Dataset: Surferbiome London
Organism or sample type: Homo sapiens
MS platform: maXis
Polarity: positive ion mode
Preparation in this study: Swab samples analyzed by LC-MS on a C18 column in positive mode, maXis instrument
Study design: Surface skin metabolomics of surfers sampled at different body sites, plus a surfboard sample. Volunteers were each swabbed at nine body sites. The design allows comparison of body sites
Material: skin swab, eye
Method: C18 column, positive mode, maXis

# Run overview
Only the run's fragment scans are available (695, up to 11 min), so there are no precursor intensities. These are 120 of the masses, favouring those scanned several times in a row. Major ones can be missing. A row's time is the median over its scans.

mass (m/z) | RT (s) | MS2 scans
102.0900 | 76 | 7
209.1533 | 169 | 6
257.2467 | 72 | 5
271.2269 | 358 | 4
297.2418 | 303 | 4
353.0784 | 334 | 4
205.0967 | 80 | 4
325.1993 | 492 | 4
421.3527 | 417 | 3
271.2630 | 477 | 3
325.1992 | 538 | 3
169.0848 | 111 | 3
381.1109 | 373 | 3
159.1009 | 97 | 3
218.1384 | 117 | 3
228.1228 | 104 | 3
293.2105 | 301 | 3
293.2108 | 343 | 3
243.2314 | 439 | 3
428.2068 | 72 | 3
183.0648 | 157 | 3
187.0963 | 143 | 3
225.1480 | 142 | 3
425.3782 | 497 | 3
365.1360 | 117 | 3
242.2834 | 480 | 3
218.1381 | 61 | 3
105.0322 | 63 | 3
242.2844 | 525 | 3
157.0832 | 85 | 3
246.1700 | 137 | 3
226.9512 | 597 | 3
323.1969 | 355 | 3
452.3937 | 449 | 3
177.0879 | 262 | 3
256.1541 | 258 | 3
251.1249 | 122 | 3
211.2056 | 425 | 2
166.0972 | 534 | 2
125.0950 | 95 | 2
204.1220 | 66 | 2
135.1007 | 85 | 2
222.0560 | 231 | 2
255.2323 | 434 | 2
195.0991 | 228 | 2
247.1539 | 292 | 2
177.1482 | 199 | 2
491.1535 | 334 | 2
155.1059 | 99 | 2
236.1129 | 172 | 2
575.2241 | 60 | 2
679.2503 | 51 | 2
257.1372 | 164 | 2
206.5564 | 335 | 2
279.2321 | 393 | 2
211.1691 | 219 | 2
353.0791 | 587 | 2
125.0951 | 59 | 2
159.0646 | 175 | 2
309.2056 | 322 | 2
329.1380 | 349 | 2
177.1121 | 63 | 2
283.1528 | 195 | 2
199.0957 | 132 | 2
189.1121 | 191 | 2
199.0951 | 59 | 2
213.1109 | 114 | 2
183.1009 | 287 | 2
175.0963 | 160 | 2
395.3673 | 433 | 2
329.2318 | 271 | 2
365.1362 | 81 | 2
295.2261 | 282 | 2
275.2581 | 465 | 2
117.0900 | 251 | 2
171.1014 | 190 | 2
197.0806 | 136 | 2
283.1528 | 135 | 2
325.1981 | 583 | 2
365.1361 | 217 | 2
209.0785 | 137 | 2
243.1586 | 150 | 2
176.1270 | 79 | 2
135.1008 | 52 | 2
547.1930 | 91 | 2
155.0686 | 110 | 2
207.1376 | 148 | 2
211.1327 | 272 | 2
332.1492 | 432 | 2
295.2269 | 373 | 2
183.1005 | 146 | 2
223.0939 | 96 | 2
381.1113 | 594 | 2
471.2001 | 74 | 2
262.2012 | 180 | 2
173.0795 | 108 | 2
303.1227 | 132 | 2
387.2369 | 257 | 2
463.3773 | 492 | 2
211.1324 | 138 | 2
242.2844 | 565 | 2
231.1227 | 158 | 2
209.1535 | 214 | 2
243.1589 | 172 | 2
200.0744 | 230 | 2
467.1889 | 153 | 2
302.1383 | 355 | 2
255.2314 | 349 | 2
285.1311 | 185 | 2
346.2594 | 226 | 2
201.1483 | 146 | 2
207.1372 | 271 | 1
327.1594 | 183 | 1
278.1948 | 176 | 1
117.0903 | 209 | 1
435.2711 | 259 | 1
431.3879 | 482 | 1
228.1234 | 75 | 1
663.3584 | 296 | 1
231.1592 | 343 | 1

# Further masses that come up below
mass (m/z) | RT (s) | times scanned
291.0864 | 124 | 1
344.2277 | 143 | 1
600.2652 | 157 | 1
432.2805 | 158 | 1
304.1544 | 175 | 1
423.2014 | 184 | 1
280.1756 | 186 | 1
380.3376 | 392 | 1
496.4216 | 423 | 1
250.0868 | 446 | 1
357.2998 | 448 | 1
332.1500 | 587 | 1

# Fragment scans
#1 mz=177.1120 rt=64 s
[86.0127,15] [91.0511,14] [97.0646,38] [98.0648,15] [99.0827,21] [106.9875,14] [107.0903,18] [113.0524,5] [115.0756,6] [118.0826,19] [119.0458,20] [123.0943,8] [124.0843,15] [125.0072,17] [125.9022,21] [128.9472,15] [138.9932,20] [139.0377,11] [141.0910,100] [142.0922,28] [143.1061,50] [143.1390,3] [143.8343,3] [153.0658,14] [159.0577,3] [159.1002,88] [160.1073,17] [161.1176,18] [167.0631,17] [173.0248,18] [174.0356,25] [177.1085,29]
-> Likely formula C8H16O4 ([M+H]+, ion C8H17O4+).

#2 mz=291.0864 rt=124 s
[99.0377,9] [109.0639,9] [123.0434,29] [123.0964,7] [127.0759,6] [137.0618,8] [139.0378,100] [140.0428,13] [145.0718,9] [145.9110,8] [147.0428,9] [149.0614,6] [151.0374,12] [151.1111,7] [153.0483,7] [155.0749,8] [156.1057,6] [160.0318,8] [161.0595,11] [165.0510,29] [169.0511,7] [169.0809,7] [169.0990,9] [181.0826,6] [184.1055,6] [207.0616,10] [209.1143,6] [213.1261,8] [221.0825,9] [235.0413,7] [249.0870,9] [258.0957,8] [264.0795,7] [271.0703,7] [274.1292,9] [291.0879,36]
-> Tentatively epicatechin, Oc1cc(O)c2c(c1)OC(c1ccc(O)c(O)c1)C(O)C2 or a related isomer (C15H14O6, [M+H]+).
Assigned peaks:
- 291.0879 C15H15O6+ precursor
- 161.0595 C10H9O2+ (loss of C5H6O4)
- 151.0374 C8H7O3+ (loss of C7H8O3)
- 147.0428 C9H7O2+ (loss of C6H8O4)
- 139.0378 C7H7O3+ (loss of C8H8O3)
- 123.0434 C7H7O2+ (loss of C8H8O4)
- 109.0639 C7H9O+ (loss of C8H6O5)
Ranked candidates for C15H14O6 [M+H]+:
- epicatechin, Oc1cc(O)c2c(c1)OC(c1ccc(O)c(O)c1)C(O)C2: 24%
- not listed: 76%

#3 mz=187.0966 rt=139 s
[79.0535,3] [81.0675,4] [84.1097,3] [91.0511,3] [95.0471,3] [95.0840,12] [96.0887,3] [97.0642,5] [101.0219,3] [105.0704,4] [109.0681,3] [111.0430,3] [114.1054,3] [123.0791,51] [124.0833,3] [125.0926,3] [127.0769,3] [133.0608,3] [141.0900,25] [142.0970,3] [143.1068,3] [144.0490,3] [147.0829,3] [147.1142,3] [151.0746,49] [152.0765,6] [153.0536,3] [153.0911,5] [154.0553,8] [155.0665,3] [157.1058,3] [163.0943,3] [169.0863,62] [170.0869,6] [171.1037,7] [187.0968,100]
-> Likely formula C9H14O4 ([M+H]+, ion C9H15O4+).
Assigned peaks:
- 187.0968 C9H15O4+ precursor
- 169.0863 C9H13O3+ (loss of H2O)
- 153.0536 C8H9O3+
- 151.0746 C9H11O2+ (loss of 2 H2O)
- 143.1068 C8H15O2+ (loss of CO2)
- 141.0900 C8H13O2+ (loss of CH2O2)
- 123.0791 C8H11O+ (loss of CH2O2 + H2O)
- 111.0430 C6H7O2+ (loss of C3H8O2)
- 105.0704 C8H9+
- 101.0219 C4H5O3+ (loss of C5H10O)
- 97.0642 C6H9O+ (loss of C3H6O3)
- 79.0535 C6H7+ (loss of C3H8O4)

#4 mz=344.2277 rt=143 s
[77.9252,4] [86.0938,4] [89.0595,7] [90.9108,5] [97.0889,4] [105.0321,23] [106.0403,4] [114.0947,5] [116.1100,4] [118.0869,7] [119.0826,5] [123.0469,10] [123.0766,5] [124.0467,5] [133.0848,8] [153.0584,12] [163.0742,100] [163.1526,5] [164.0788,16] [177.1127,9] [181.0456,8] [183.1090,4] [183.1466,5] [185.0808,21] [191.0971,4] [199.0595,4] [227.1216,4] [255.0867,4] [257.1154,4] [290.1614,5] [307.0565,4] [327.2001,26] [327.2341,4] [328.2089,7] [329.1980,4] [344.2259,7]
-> [M+NH4]+ of C14H30O8, probably heptaethylene glycol, OCCOCCOCCOCCOCCOCCOCCO. Likely class: Organooxygen compounds. A better scan would help confirm this.
Assigned peaks:
- 344.2259 C14H34NO8+ precursor
- 327.2001 C14H31O8+ (loss of NH3)
- 185.0808 C9H13O4+
- 163.0742 C10H11O2+
- 133.0848 C6H13O3+
- 105.0321 C7H5O+
- 89.0595 C4H9O2+
Ranked candidates for C14H30O8 [M+NH4]+:
- heptaethylene glycol, OCCOCCOCCOCCOCCOCCOCCO: 85%
- not listed: 15%

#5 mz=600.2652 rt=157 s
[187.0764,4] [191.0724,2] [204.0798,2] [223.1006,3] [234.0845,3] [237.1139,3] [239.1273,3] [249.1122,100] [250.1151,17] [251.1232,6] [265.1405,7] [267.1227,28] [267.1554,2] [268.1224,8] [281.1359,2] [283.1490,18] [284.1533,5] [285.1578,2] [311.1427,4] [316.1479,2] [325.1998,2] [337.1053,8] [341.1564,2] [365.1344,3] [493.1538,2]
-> Tentatively Lyoniresinol 9'-glucoside, COc1cc(C2c3c(cc(OC)c(O)c3OC)CC(CO)C2COC2OC(CO)C(O)C(O)C2O)cc(OC)c1O or a related isomer (C28H38O13, [M+NH4]+).
Assigned peaks:
- 267.1227 C14H19O5+
- 249.1122 C14H17O4+

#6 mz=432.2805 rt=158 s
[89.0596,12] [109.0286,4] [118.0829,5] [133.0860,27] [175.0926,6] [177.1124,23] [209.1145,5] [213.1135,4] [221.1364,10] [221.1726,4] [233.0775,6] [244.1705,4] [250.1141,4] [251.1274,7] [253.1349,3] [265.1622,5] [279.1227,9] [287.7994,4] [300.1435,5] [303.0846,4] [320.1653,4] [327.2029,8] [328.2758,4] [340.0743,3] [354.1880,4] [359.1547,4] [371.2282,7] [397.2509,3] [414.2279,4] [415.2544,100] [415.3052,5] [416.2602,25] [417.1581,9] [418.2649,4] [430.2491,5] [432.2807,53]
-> [M+NH4]+ of C18H38O10, probably Nonaethylene glycol, OCCOCCOCCOCCOCCOCCOCCOCCOCCO.
Assigned peaks:
- 432.2807 C18H42NO10+ precursor
- 415.2544 C18H39O10+ (loss of NH3)
- 371.2282 C16H35O9+ (loss of C2H7NO)
- 221.1364 C10H21O5+
- 177.1124 C8H17O4+
- 133.0860 C6H13O3+
- 89.0596 C4H9O2+
Ranked candidates for C18H38O10 [M+NH4]+:
- Nonaethylene glycol, OCCOCCOCCOCCOCCOCCOCCOCCOCCO: 81%
- not listed: 19%

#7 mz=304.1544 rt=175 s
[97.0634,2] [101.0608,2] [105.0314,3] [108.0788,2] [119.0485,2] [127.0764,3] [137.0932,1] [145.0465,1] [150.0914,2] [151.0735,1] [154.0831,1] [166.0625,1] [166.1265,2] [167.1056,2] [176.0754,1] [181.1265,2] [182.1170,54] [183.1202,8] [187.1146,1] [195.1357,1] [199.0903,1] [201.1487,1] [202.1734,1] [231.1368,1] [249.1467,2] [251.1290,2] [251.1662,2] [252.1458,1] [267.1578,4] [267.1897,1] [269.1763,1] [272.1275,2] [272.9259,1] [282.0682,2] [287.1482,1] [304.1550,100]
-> Tentatively Cocaine, COC(=O)C1C(OC(=O)c2ccccc2)CC2CCC1N2C or a related isomer (C17H21NO4, [M+H]+).
Assigned peaks:
- 304.1550 C17H22NO4+ precursor
- 182.1170 C10H16NO2+ (loss of C7H6O2)
- 150.0914 C9H12NO+ (loss of C8H10O3)
Ranked candidates for C17H21NO4 [M+H]+:
- CCOC(=O)C1C2CCC(CC1OC(=O)c1ccccc1)N2: 29%
- Cocaine, COC(=O)C1C(OC(=O)c2ccccc2)CC2CCC1N2C: 29%
- not listed: 42%

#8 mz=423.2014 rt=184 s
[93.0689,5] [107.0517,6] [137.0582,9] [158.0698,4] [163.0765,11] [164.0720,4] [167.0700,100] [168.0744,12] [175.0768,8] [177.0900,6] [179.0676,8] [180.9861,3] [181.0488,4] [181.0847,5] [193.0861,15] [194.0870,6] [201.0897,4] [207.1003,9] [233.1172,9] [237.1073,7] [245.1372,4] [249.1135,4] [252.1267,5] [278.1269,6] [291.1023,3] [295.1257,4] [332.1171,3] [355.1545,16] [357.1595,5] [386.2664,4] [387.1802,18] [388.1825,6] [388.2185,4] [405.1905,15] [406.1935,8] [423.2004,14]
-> Tentatively 5,5'-Dimethoxysecoisolariciresinol, COc1cc(CC(CO)C(CO)Cc2cc(OC)c(O)c(OC)c2)cc(OC)c1O (C22H30O8, [M+H]+). Likely class: Dibenzylbutane lignans.
Assigned peaks:
- 423.2004 C22H31O8+ precursor
- 405.1905 C22H29O7+ (loss of H2O)
- 387.1802 C22H27O6+ (loss of 2 H2O)
- 355.1545 C21H23O5+
- 233.1172 C14H17O3+ (loss of C8H14O5)
- 207.1003 C12H15O3+
- 193.0861 C11H13O3+
- 181.0847 C10H13O3+
- 181.0488 C9H9O4+
- 177.0900 C11H13O2+
- 167.0700 C9H11O3+
- 137.0582 C8H9O2+
- 93.0689 C7H9+
Ranked candidates for C22H30O8 [M+H]+:
- 5,5'-Dimethoxysecoisolariciresinol, COc1cc(CC(CO)C(CO)Cc2cc(OC)c(O)c(OC)c2)cc(OC)c1O: 55%
- not listed: 45%

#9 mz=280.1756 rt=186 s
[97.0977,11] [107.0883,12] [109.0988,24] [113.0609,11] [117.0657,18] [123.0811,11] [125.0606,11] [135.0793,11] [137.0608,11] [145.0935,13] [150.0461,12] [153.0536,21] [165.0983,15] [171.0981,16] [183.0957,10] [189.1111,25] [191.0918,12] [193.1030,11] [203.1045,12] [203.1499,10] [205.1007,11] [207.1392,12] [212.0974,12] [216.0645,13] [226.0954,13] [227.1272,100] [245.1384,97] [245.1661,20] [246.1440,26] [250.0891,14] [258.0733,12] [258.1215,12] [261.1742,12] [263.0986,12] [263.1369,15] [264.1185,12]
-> A weak lead: MG 9:1;O2, C12H22O6, [M+NH4]+.

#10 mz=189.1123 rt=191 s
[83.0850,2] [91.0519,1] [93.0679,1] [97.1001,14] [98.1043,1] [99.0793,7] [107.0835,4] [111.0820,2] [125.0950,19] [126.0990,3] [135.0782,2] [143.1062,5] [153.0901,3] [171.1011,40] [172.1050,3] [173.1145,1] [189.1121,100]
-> Azelaic acid, C9H16O4, [M+H]+, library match (level 2). SMILES O=C(O)CCCCCCCC(=O)O Lipid shorthand: FA 9:1;O2.
Assigned peaks:
- 189.1121 C9H17O4+ precursor
- 171.1011 C9H15O3+ (loss of H2O)
- 153.0901 C9H13O2+ (loss of 2 H2O)
- 143.1062 C8H15O2+ (loss of CH2O2)
- 125.0950 C8H13O+ (loss of CH2O2 + H2O)
- 97.1001 C7H13+ (loss of C2H4O4)
- 83.0850 C6H11+ (loss of C3H6O4)

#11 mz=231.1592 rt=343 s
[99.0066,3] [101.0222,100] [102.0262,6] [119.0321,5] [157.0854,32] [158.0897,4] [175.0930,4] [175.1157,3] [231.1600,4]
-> Tentatively Dibutyl succinate, CCCCOC(=O)CCC(=O)OCCCC (C12H22O4, [M+H]+). A better scan would help confirm this.
Assigned peaks:
- 231.1600 C12H23O4+ precursor
- 157.0854 C8H13O3+ (loss of C4H10O)
- 101.0222 C4H5O3+ (loss of C8H18O)
Ranked candidates for C12H22O4 [M+H]+:
- Dibutyl succinate, CCCCOC(=O)CCC(=O)OCCCC: 70%
- not listed: 30%

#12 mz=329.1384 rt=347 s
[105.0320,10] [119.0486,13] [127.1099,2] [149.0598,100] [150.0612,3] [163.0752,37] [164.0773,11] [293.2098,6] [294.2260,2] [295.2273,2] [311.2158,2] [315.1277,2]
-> Likely formula C19H20O5 ([M+H]+, ion C19H21O5+). A better scan would help confirm this.
Assigned peaks:
- 163.0752 C10H11O2+ (loss of C9H10O3)
- 149.0598 C9H9O2+ (loss of C10H12O3)
- 119.0486 C8H7O+

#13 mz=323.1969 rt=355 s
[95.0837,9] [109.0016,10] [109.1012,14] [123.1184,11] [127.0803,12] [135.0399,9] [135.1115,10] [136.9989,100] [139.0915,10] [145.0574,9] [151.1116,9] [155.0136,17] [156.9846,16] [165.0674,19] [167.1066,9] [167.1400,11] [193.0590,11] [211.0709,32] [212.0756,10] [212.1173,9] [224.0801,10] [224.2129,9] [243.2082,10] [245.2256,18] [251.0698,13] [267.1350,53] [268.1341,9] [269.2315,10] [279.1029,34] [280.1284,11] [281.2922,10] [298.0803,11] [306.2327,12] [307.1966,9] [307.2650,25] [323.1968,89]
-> Tentatively butyl 3-dibutoxyphosphorylpropanoate, CCCCOC(=O)CCP(=O)(OCCCC)OCCCC (C15H31O5P, [M+H]+). A better scan would help confirm this.
Assigned peaks:
- 323.1968 C15H32O5P+ precursor
- 267.1350 C11H24O5P+ (loss of C4H8)
- 211.0709 C7H16O5P+ (loss of C8H16)
- 167.1066 C10H15O2+
- 165.0674 C6H14O3P+ (loss of C9H18O2)
- 151.1116 C10H15O+
- 136.9989 C3H6O4P+ (loss of C12H26O)
- 109.1012 C8H13+
Ranked candidates for C15H31O5P [M+H]+:
- butyl 3-dibutoxyphosphorylpropanoate, CCCCOC(=O)CCP(=O)(OCCCC)OCCCC: 55%
- not listed: 45%

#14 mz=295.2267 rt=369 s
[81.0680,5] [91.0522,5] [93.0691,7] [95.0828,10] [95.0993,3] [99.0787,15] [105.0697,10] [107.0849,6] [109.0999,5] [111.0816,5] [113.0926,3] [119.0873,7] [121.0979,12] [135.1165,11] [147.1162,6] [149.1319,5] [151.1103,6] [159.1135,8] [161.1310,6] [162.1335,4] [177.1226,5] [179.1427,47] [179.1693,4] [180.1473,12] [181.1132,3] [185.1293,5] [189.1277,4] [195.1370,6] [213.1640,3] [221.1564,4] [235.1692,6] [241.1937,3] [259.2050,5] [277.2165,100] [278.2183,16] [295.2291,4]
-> Tentative: FA 18:3;O (C18H30O3, [M+H]+). Only the carbons, unsaturation and extra oxygens of the chain are known.
Assigned peaks:
- 295.2291 C18H31O3+ precursor
- 277.2165 C18H29O2+ (loss of H2O)
- 259.2050 C18H27O+ (loss of 2 H2O)
- 241.1937 C18H25+ (loss of 3 H2O)
- 235.1692 C15H23O2+ (loss of C3H8O)
- 195.1370 C12H19O2+ (loss of C6H12O)
- 179.1427 C12H19O+ (loss of C6H12O2)
- 161.1310 C12H17+ (loss of C6H14O3)
- 151.1103 C10H15O+ (loss of C8H16O2)
- 149.1319 C11H17+ (loss of C7H14O3)
- 147.1162 C11H15+ (loss of C7H16O3)
- 135.1165 C10H15+ (loss of C8H16O3)
- 109.0999 C8H13+ (loss of C10H18O3)
- 107.0849 C8H11+ (loss of C10H20O3)
- 105.0697 C8H9+ (loss of C10H22O3)
- 93.0691 C7H9+

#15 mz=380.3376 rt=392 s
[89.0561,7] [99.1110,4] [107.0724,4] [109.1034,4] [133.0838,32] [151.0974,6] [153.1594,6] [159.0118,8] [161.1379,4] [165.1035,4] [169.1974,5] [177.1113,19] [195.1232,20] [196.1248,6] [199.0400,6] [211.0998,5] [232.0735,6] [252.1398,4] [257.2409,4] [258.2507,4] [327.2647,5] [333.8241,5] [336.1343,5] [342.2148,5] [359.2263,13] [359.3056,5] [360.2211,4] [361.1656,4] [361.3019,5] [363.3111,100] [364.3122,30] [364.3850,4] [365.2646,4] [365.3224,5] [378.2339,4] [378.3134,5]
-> Tentatively 3,6,9,12-Tetraoxatetracosan-1-ol, CCCCCCCCCCCCOCCOCCOCCOCCO or a related isomer (C20H42O5, [M+NH4]+). A better scan would help confirm this.
Assigned peaks:
- 363.3111 C20H43O5+ (loss of NH3)

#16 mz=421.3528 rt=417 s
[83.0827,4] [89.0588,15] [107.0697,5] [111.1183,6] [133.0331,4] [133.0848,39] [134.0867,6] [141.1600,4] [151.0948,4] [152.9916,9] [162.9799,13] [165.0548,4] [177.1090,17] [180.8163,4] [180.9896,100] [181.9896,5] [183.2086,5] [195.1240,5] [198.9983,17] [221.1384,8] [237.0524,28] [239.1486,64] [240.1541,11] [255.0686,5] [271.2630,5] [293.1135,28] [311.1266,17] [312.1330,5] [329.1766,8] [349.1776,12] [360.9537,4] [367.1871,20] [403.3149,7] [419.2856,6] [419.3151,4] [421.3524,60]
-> Likely formula C23H48O6 ([M+H]+, ion C23H49O6+). Much of the strong signal is not assigned to this ion.

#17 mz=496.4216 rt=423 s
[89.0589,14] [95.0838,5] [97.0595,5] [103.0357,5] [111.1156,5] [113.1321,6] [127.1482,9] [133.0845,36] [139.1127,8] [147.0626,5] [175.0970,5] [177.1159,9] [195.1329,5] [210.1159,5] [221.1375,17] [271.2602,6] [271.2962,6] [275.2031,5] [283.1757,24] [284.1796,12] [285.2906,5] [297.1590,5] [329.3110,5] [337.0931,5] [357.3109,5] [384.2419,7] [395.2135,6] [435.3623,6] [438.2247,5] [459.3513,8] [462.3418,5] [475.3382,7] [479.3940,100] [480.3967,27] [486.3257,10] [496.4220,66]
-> Tentatively 3,6,9,12,15,18-Hexaoxadotriacontan-1-ol, CCCCCCCCCCCCCCOCCOCCOCCOCCOCCOCCO or a related isomer (C26H54O7, [M+NH4]+). A better scan would help confirm this.
Assigned peaks:
- 496.4220 C26H58NO7+ precursor
- 479.3940 C26H55O7+ (loss of NH3)
- 283.1757 C12H27O7+
- 127.1482 C9H19+
- 113.1321 C8H17+
- 111.1156 C8H15+

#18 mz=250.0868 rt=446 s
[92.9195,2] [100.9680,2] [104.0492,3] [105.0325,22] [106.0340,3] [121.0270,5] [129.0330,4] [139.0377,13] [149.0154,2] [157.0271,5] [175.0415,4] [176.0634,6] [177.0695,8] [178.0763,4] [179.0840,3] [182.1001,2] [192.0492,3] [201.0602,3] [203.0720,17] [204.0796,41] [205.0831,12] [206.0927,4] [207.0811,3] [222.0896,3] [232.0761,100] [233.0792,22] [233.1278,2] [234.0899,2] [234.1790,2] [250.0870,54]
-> Tentatively 2-Cyano-3,3-diphenylacrylic acid, N#CC(C(=O)O)=C(c1ccccc1)c1ccccc1 (C16H11NO2, [M+H]+).
Assigned peaks:
- 250.0870 C16H12NO2+ precursor
- 232.0761 C16H10NO+ (loss of H2O)
- 204.0796 C15H10N+ (loss of CH2O2)
- 203.0720 C15H9N+•
- 177.0695 C14H9+ (loss of C2H3NO2)
- 121.0270 C7H5O2+ (loss of C9H7N)
- 105.0325 C7H5O+ (loss of C9H7NO)
Ranked candidates for C16H11NO2 [M+H]+:
- 2-Cyano-3,3-diphenylacrylic acid, N#CC(C(=O)O)=C(c1ccccc1)c1ccccc1: 64%
- not listed: 36%

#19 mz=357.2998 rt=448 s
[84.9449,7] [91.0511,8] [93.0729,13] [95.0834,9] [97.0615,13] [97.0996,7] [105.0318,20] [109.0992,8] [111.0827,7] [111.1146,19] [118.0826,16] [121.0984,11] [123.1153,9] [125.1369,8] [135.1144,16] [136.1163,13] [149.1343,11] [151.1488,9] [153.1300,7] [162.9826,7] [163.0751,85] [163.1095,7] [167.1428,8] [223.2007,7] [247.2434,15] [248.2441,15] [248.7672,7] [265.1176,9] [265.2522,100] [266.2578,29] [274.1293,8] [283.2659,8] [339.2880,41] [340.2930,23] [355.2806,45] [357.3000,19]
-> A weak lead: MG 18:1, C21H40O4, [M+H]+.

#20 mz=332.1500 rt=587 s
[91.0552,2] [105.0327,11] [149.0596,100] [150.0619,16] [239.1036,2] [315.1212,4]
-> [M+NH4]+ of C18H18O5, probably Diethylene glycol dibenzoate, O=C(OCCOCCOC(=O)c1ccccc1)c1ccccc1. A better scan would help confirm this.
Assigned peaks:
- 149.0596 C9H9O2+ (loss of C9H13NO3)
- 105.0327 C7H5O+ benzoyl
Ranked candidates for C18H18O5 [M+NH4]+:
- Diethylene glycol dibenzoate, O=C(OCCOCCOC(=O)c1ccccc1)c1ccccc1: 73%
- not listed: 27%

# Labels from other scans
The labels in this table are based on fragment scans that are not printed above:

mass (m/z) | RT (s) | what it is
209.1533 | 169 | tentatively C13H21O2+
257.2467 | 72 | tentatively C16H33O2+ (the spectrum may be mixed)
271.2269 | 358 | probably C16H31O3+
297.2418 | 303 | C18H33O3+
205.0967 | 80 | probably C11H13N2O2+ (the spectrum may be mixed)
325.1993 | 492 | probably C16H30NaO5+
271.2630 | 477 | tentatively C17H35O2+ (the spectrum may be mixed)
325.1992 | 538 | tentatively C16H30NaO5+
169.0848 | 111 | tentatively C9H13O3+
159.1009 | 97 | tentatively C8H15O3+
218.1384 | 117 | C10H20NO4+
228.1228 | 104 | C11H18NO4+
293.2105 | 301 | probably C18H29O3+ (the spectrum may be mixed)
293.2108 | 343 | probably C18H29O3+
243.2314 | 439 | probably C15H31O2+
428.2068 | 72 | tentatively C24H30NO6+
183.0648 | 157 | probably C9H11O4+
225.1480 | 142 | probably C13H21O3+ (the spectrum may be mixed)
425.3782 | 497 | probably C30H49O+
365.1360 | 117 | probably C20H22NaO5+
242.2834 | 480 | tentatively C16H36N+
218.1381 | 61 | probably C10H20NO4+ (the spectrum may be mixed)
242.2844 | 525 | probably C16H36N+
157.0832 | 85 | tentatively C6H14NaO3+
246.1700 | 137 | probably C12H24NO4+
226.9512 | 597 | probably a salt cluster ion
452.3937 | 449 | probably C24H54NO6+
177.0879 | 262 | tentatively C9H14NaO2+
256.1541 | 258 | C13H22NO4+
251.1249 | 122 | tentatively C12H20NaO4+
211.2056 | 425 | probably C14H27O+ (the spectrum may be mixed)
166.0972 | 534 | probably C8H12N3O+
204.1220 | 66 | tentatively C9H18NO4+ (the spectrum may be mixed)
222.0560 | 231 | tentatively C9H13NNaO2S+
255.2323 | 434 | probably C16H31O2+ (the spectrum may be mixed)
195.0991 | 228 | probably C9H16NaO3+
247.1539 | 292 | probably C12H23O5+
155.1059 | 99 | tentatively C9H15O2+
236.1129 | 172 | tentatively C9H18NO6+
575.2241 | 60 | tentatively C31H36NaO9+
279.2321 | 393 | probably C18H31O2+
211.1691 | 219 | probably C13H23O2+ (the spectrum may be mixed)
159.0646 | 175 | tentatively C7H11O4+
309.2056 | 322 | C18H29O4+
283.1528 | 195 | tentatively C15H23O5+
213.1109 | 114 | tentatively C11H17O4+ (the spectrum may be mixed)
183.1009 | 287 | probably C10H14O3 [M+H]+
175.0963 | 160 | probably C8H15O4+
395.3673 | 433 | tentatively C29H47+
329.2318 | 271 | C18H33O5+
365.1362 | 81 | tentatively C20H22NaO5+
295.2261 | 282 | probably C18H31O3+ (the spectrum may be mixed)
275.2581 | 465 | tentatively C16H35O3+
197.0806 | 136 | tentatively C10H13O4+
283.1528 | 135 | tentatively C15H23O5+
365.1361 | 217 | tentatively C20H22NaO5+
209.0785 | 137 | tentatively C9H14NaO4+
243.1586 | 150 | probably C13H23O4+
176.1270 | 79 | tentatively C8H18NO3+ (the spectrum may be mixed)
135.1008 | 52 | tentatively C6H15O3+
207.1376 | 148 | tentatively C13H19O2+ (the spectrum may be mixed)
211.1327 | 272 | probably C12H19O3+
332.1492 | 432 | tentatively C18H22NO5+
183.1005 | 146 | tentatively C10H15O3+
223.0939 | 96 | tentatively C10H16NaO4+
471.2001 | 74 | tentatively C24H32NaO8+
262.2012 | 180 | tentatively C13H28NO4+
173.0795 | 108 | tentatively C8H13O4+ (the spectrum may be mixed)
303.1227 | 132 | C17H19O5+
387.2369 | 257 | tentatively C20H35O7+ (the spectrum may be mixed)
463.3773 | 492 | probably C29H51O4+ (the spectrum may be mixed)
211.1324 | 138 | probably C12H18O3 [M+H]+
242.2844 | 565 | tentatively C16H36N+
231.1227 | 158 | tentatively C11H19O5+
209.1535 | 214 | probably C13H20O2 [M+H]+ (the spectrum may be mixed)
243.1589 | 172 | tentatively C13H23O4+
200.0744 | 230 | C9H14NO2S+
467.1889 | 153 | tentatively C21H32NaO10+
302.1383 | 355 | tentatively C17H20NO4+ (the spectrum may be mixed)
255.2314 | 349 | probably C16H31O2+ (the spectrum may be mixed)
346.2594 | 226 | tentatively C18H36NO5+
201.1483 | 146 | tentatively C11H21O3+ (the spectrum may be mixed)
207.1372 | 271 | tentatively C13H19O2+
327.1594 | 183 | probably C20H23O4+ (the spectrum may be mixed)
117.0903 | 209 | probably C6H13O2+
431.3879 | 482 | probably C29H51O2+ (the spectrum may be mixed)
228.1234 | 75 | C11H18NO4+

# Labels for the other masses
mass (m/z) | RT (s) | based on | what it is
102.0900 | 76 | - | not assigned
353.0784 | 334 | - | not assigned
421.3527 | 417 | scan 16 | probably C23H48O6 [M+H]+ (the spectrum may be mixed)
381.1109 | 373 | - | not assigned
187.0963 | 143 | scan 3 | probably C9H14O4 [M+H]+
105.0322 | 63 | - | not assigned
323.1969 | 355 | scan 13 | tentatively butyl 3-dibutoxyphosphorylpropanoate, C15H31O5P [M+H]+, usually a lab contaminant
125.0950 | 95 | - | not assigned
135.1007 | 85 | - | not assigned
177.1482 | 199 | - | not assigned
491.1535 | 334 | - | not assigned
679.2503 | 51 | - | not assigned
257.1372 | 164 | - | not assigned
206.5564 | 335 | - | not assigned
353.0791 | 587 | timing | probably [M+K]+ of the molecule that gives 332.1500 (likely Diethylene glycol dibenzoate), usually a lab contaminant
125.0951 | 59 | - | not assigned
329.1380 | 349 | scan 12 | probably C19H20O5 [M+H]+
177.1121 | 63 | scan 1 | probably C8H16O4 [M+H]+
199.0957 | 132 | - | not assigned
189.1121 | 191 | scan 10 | putatively Azelaic acid, C9H16O4 [M+H]+
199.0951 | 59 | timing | probably [M+Na]+ of the molecule that gives 177.1121 (C8H16O4)
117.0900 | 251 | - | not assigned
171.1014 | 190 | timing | probably [M+H-H2O]+ of the molecule that gives 189.1121 (putatively Azelaic acid)
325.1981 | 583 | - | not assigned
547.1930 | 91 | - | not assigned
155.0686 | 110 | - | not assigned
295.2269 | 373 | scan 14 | tentatively FA 18:3;O or an isomer, C18H30O3 [M+H]+
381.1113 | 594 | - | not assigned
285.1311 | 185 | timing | probably [M+Na]+ of the molecule that gives 280.1756 (tentatively MG 9:1;O2)
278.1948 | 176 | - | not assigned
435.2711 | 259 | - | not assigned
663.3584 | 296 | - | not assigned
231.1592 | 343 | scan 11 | tentatively Dibutyl succinate, C12H22O4 [M+H]+, usually a lab contaminant
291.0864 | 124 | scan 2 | tentatively epicatechin or an isomer, C15H14O6 [M+H]+
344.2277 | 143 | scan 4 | likely heptaethylene glycol, C14H30O8 [M+NH4]+, usually a lab contaminant
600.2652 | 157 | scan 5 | tentatively Lyoniresinol 9'-glucoside or an isomer, C28H38O13 [M+NH4]+
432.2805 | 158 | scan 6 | likely Nonaethylene glycol, C18H38O10 [M+NH4]+, usually a lab contaminant
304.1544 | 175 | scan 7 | tentatively Cocaine or an isomer, C17H21NO4 [M+H]+
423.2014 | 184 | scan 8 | tentatively 5,5'-Dimethoxysecoisolariciresinol, C22H30O8 [M+H]+
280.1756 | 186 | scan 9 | tentatively MG 9:1;O2, C12H22O6 [M+NH4]+
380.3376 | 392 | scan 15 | tentatively 3,6,9,12-Tetraoxatetracosan-1-ol or an isomer, C20H42O5 [M+NH4]+, usually a lab contaminant
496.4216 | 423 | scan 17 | tentatively 3,6,9,12,15,18-Hexaoxadotriacontan-1-ol or an isomer, C26H54O7 [M+NH4]+, usually a lab contaminant
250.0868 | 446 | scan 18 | tentatively 2-Cyano-3,3-diphenylacrylic acid, C16H11NO2 [M+H]+
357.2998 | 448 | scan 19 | tentatively MG 18:1, C21H40O4 [M+H]+
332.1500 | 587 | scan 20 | likely Diethylene glycol dibenzoate, C18H18O5 [M+NH4]+, usually a lab contaminant

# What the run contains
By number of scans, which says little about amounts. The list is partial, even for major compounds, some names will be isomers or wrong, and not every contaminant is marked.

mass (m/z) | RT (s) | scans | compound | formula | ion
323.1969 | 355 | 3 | tentatively butyl 3-dibutoxyphosphorylpropanoate, usually a lab contaminant | C15H31O5P | [M+H]+
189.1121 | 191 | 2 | putatively Azelaic acid | C9H16O4 | [M+H]+
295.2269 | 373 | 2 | tentatively FA 18:3;O or an isomer | C18H30O3 | [M+H]+
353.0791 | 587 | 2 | likely Diethylene glycol dibenzoate, usually a lab contaminant | C18H18O5 | probably [M+K]+
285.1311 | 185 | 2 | tentatively MG 9:1;O2 | C12H22O6 | probably [M+Na]+
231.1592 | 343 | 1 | tentatively Dibutyl succinate, usually a lab contaminant | C12H22O4 | [M+H]+
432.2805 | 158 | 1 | likely Nonaethylene glycol, usually a lab contaminant | C18H38O10 | [M+NH4]+
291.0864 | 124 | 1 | tentatively epicatechin or an isomer | C15H14O6 | [M+H]+
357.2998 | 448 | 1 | tentatively MG 18:1 | C21H40O4 | [M+H]+
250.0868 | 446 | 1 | tentatively 2-Cyano-3,3-diphenylacrylic acid | C16H11NO2 | [M+H]+
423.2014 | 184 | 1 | tentatively 5,5'-Dimethoxysecoisolariciresinol | C22H30O8 | [M+H]+
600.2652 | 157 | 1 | tentatively Lyoniresinol 9'-glucoside or an isomer | C28H38O13 | [M+NH4]+
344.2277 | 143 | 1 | likely heptaethylene glycol, usually a lab contaminant | C14H30O8 | [M+NH4]+
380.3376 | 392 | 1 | tentatively 3,6,9,12-Tetraoxatetracosan-1-ol or an isomer, usually a lab contaminant | C20H42O5 | [M+NH4]+
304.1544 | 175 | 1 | tentatively Cocaine or an isomer | C17H21NO4 | [M+H]+
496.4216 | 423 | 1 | tentatively 3,6,9,12,15,18-Hexaoxadotriacontan-1-ol or an isomer, usually a lab contaminant | C26H54O7 | [M+NH4]+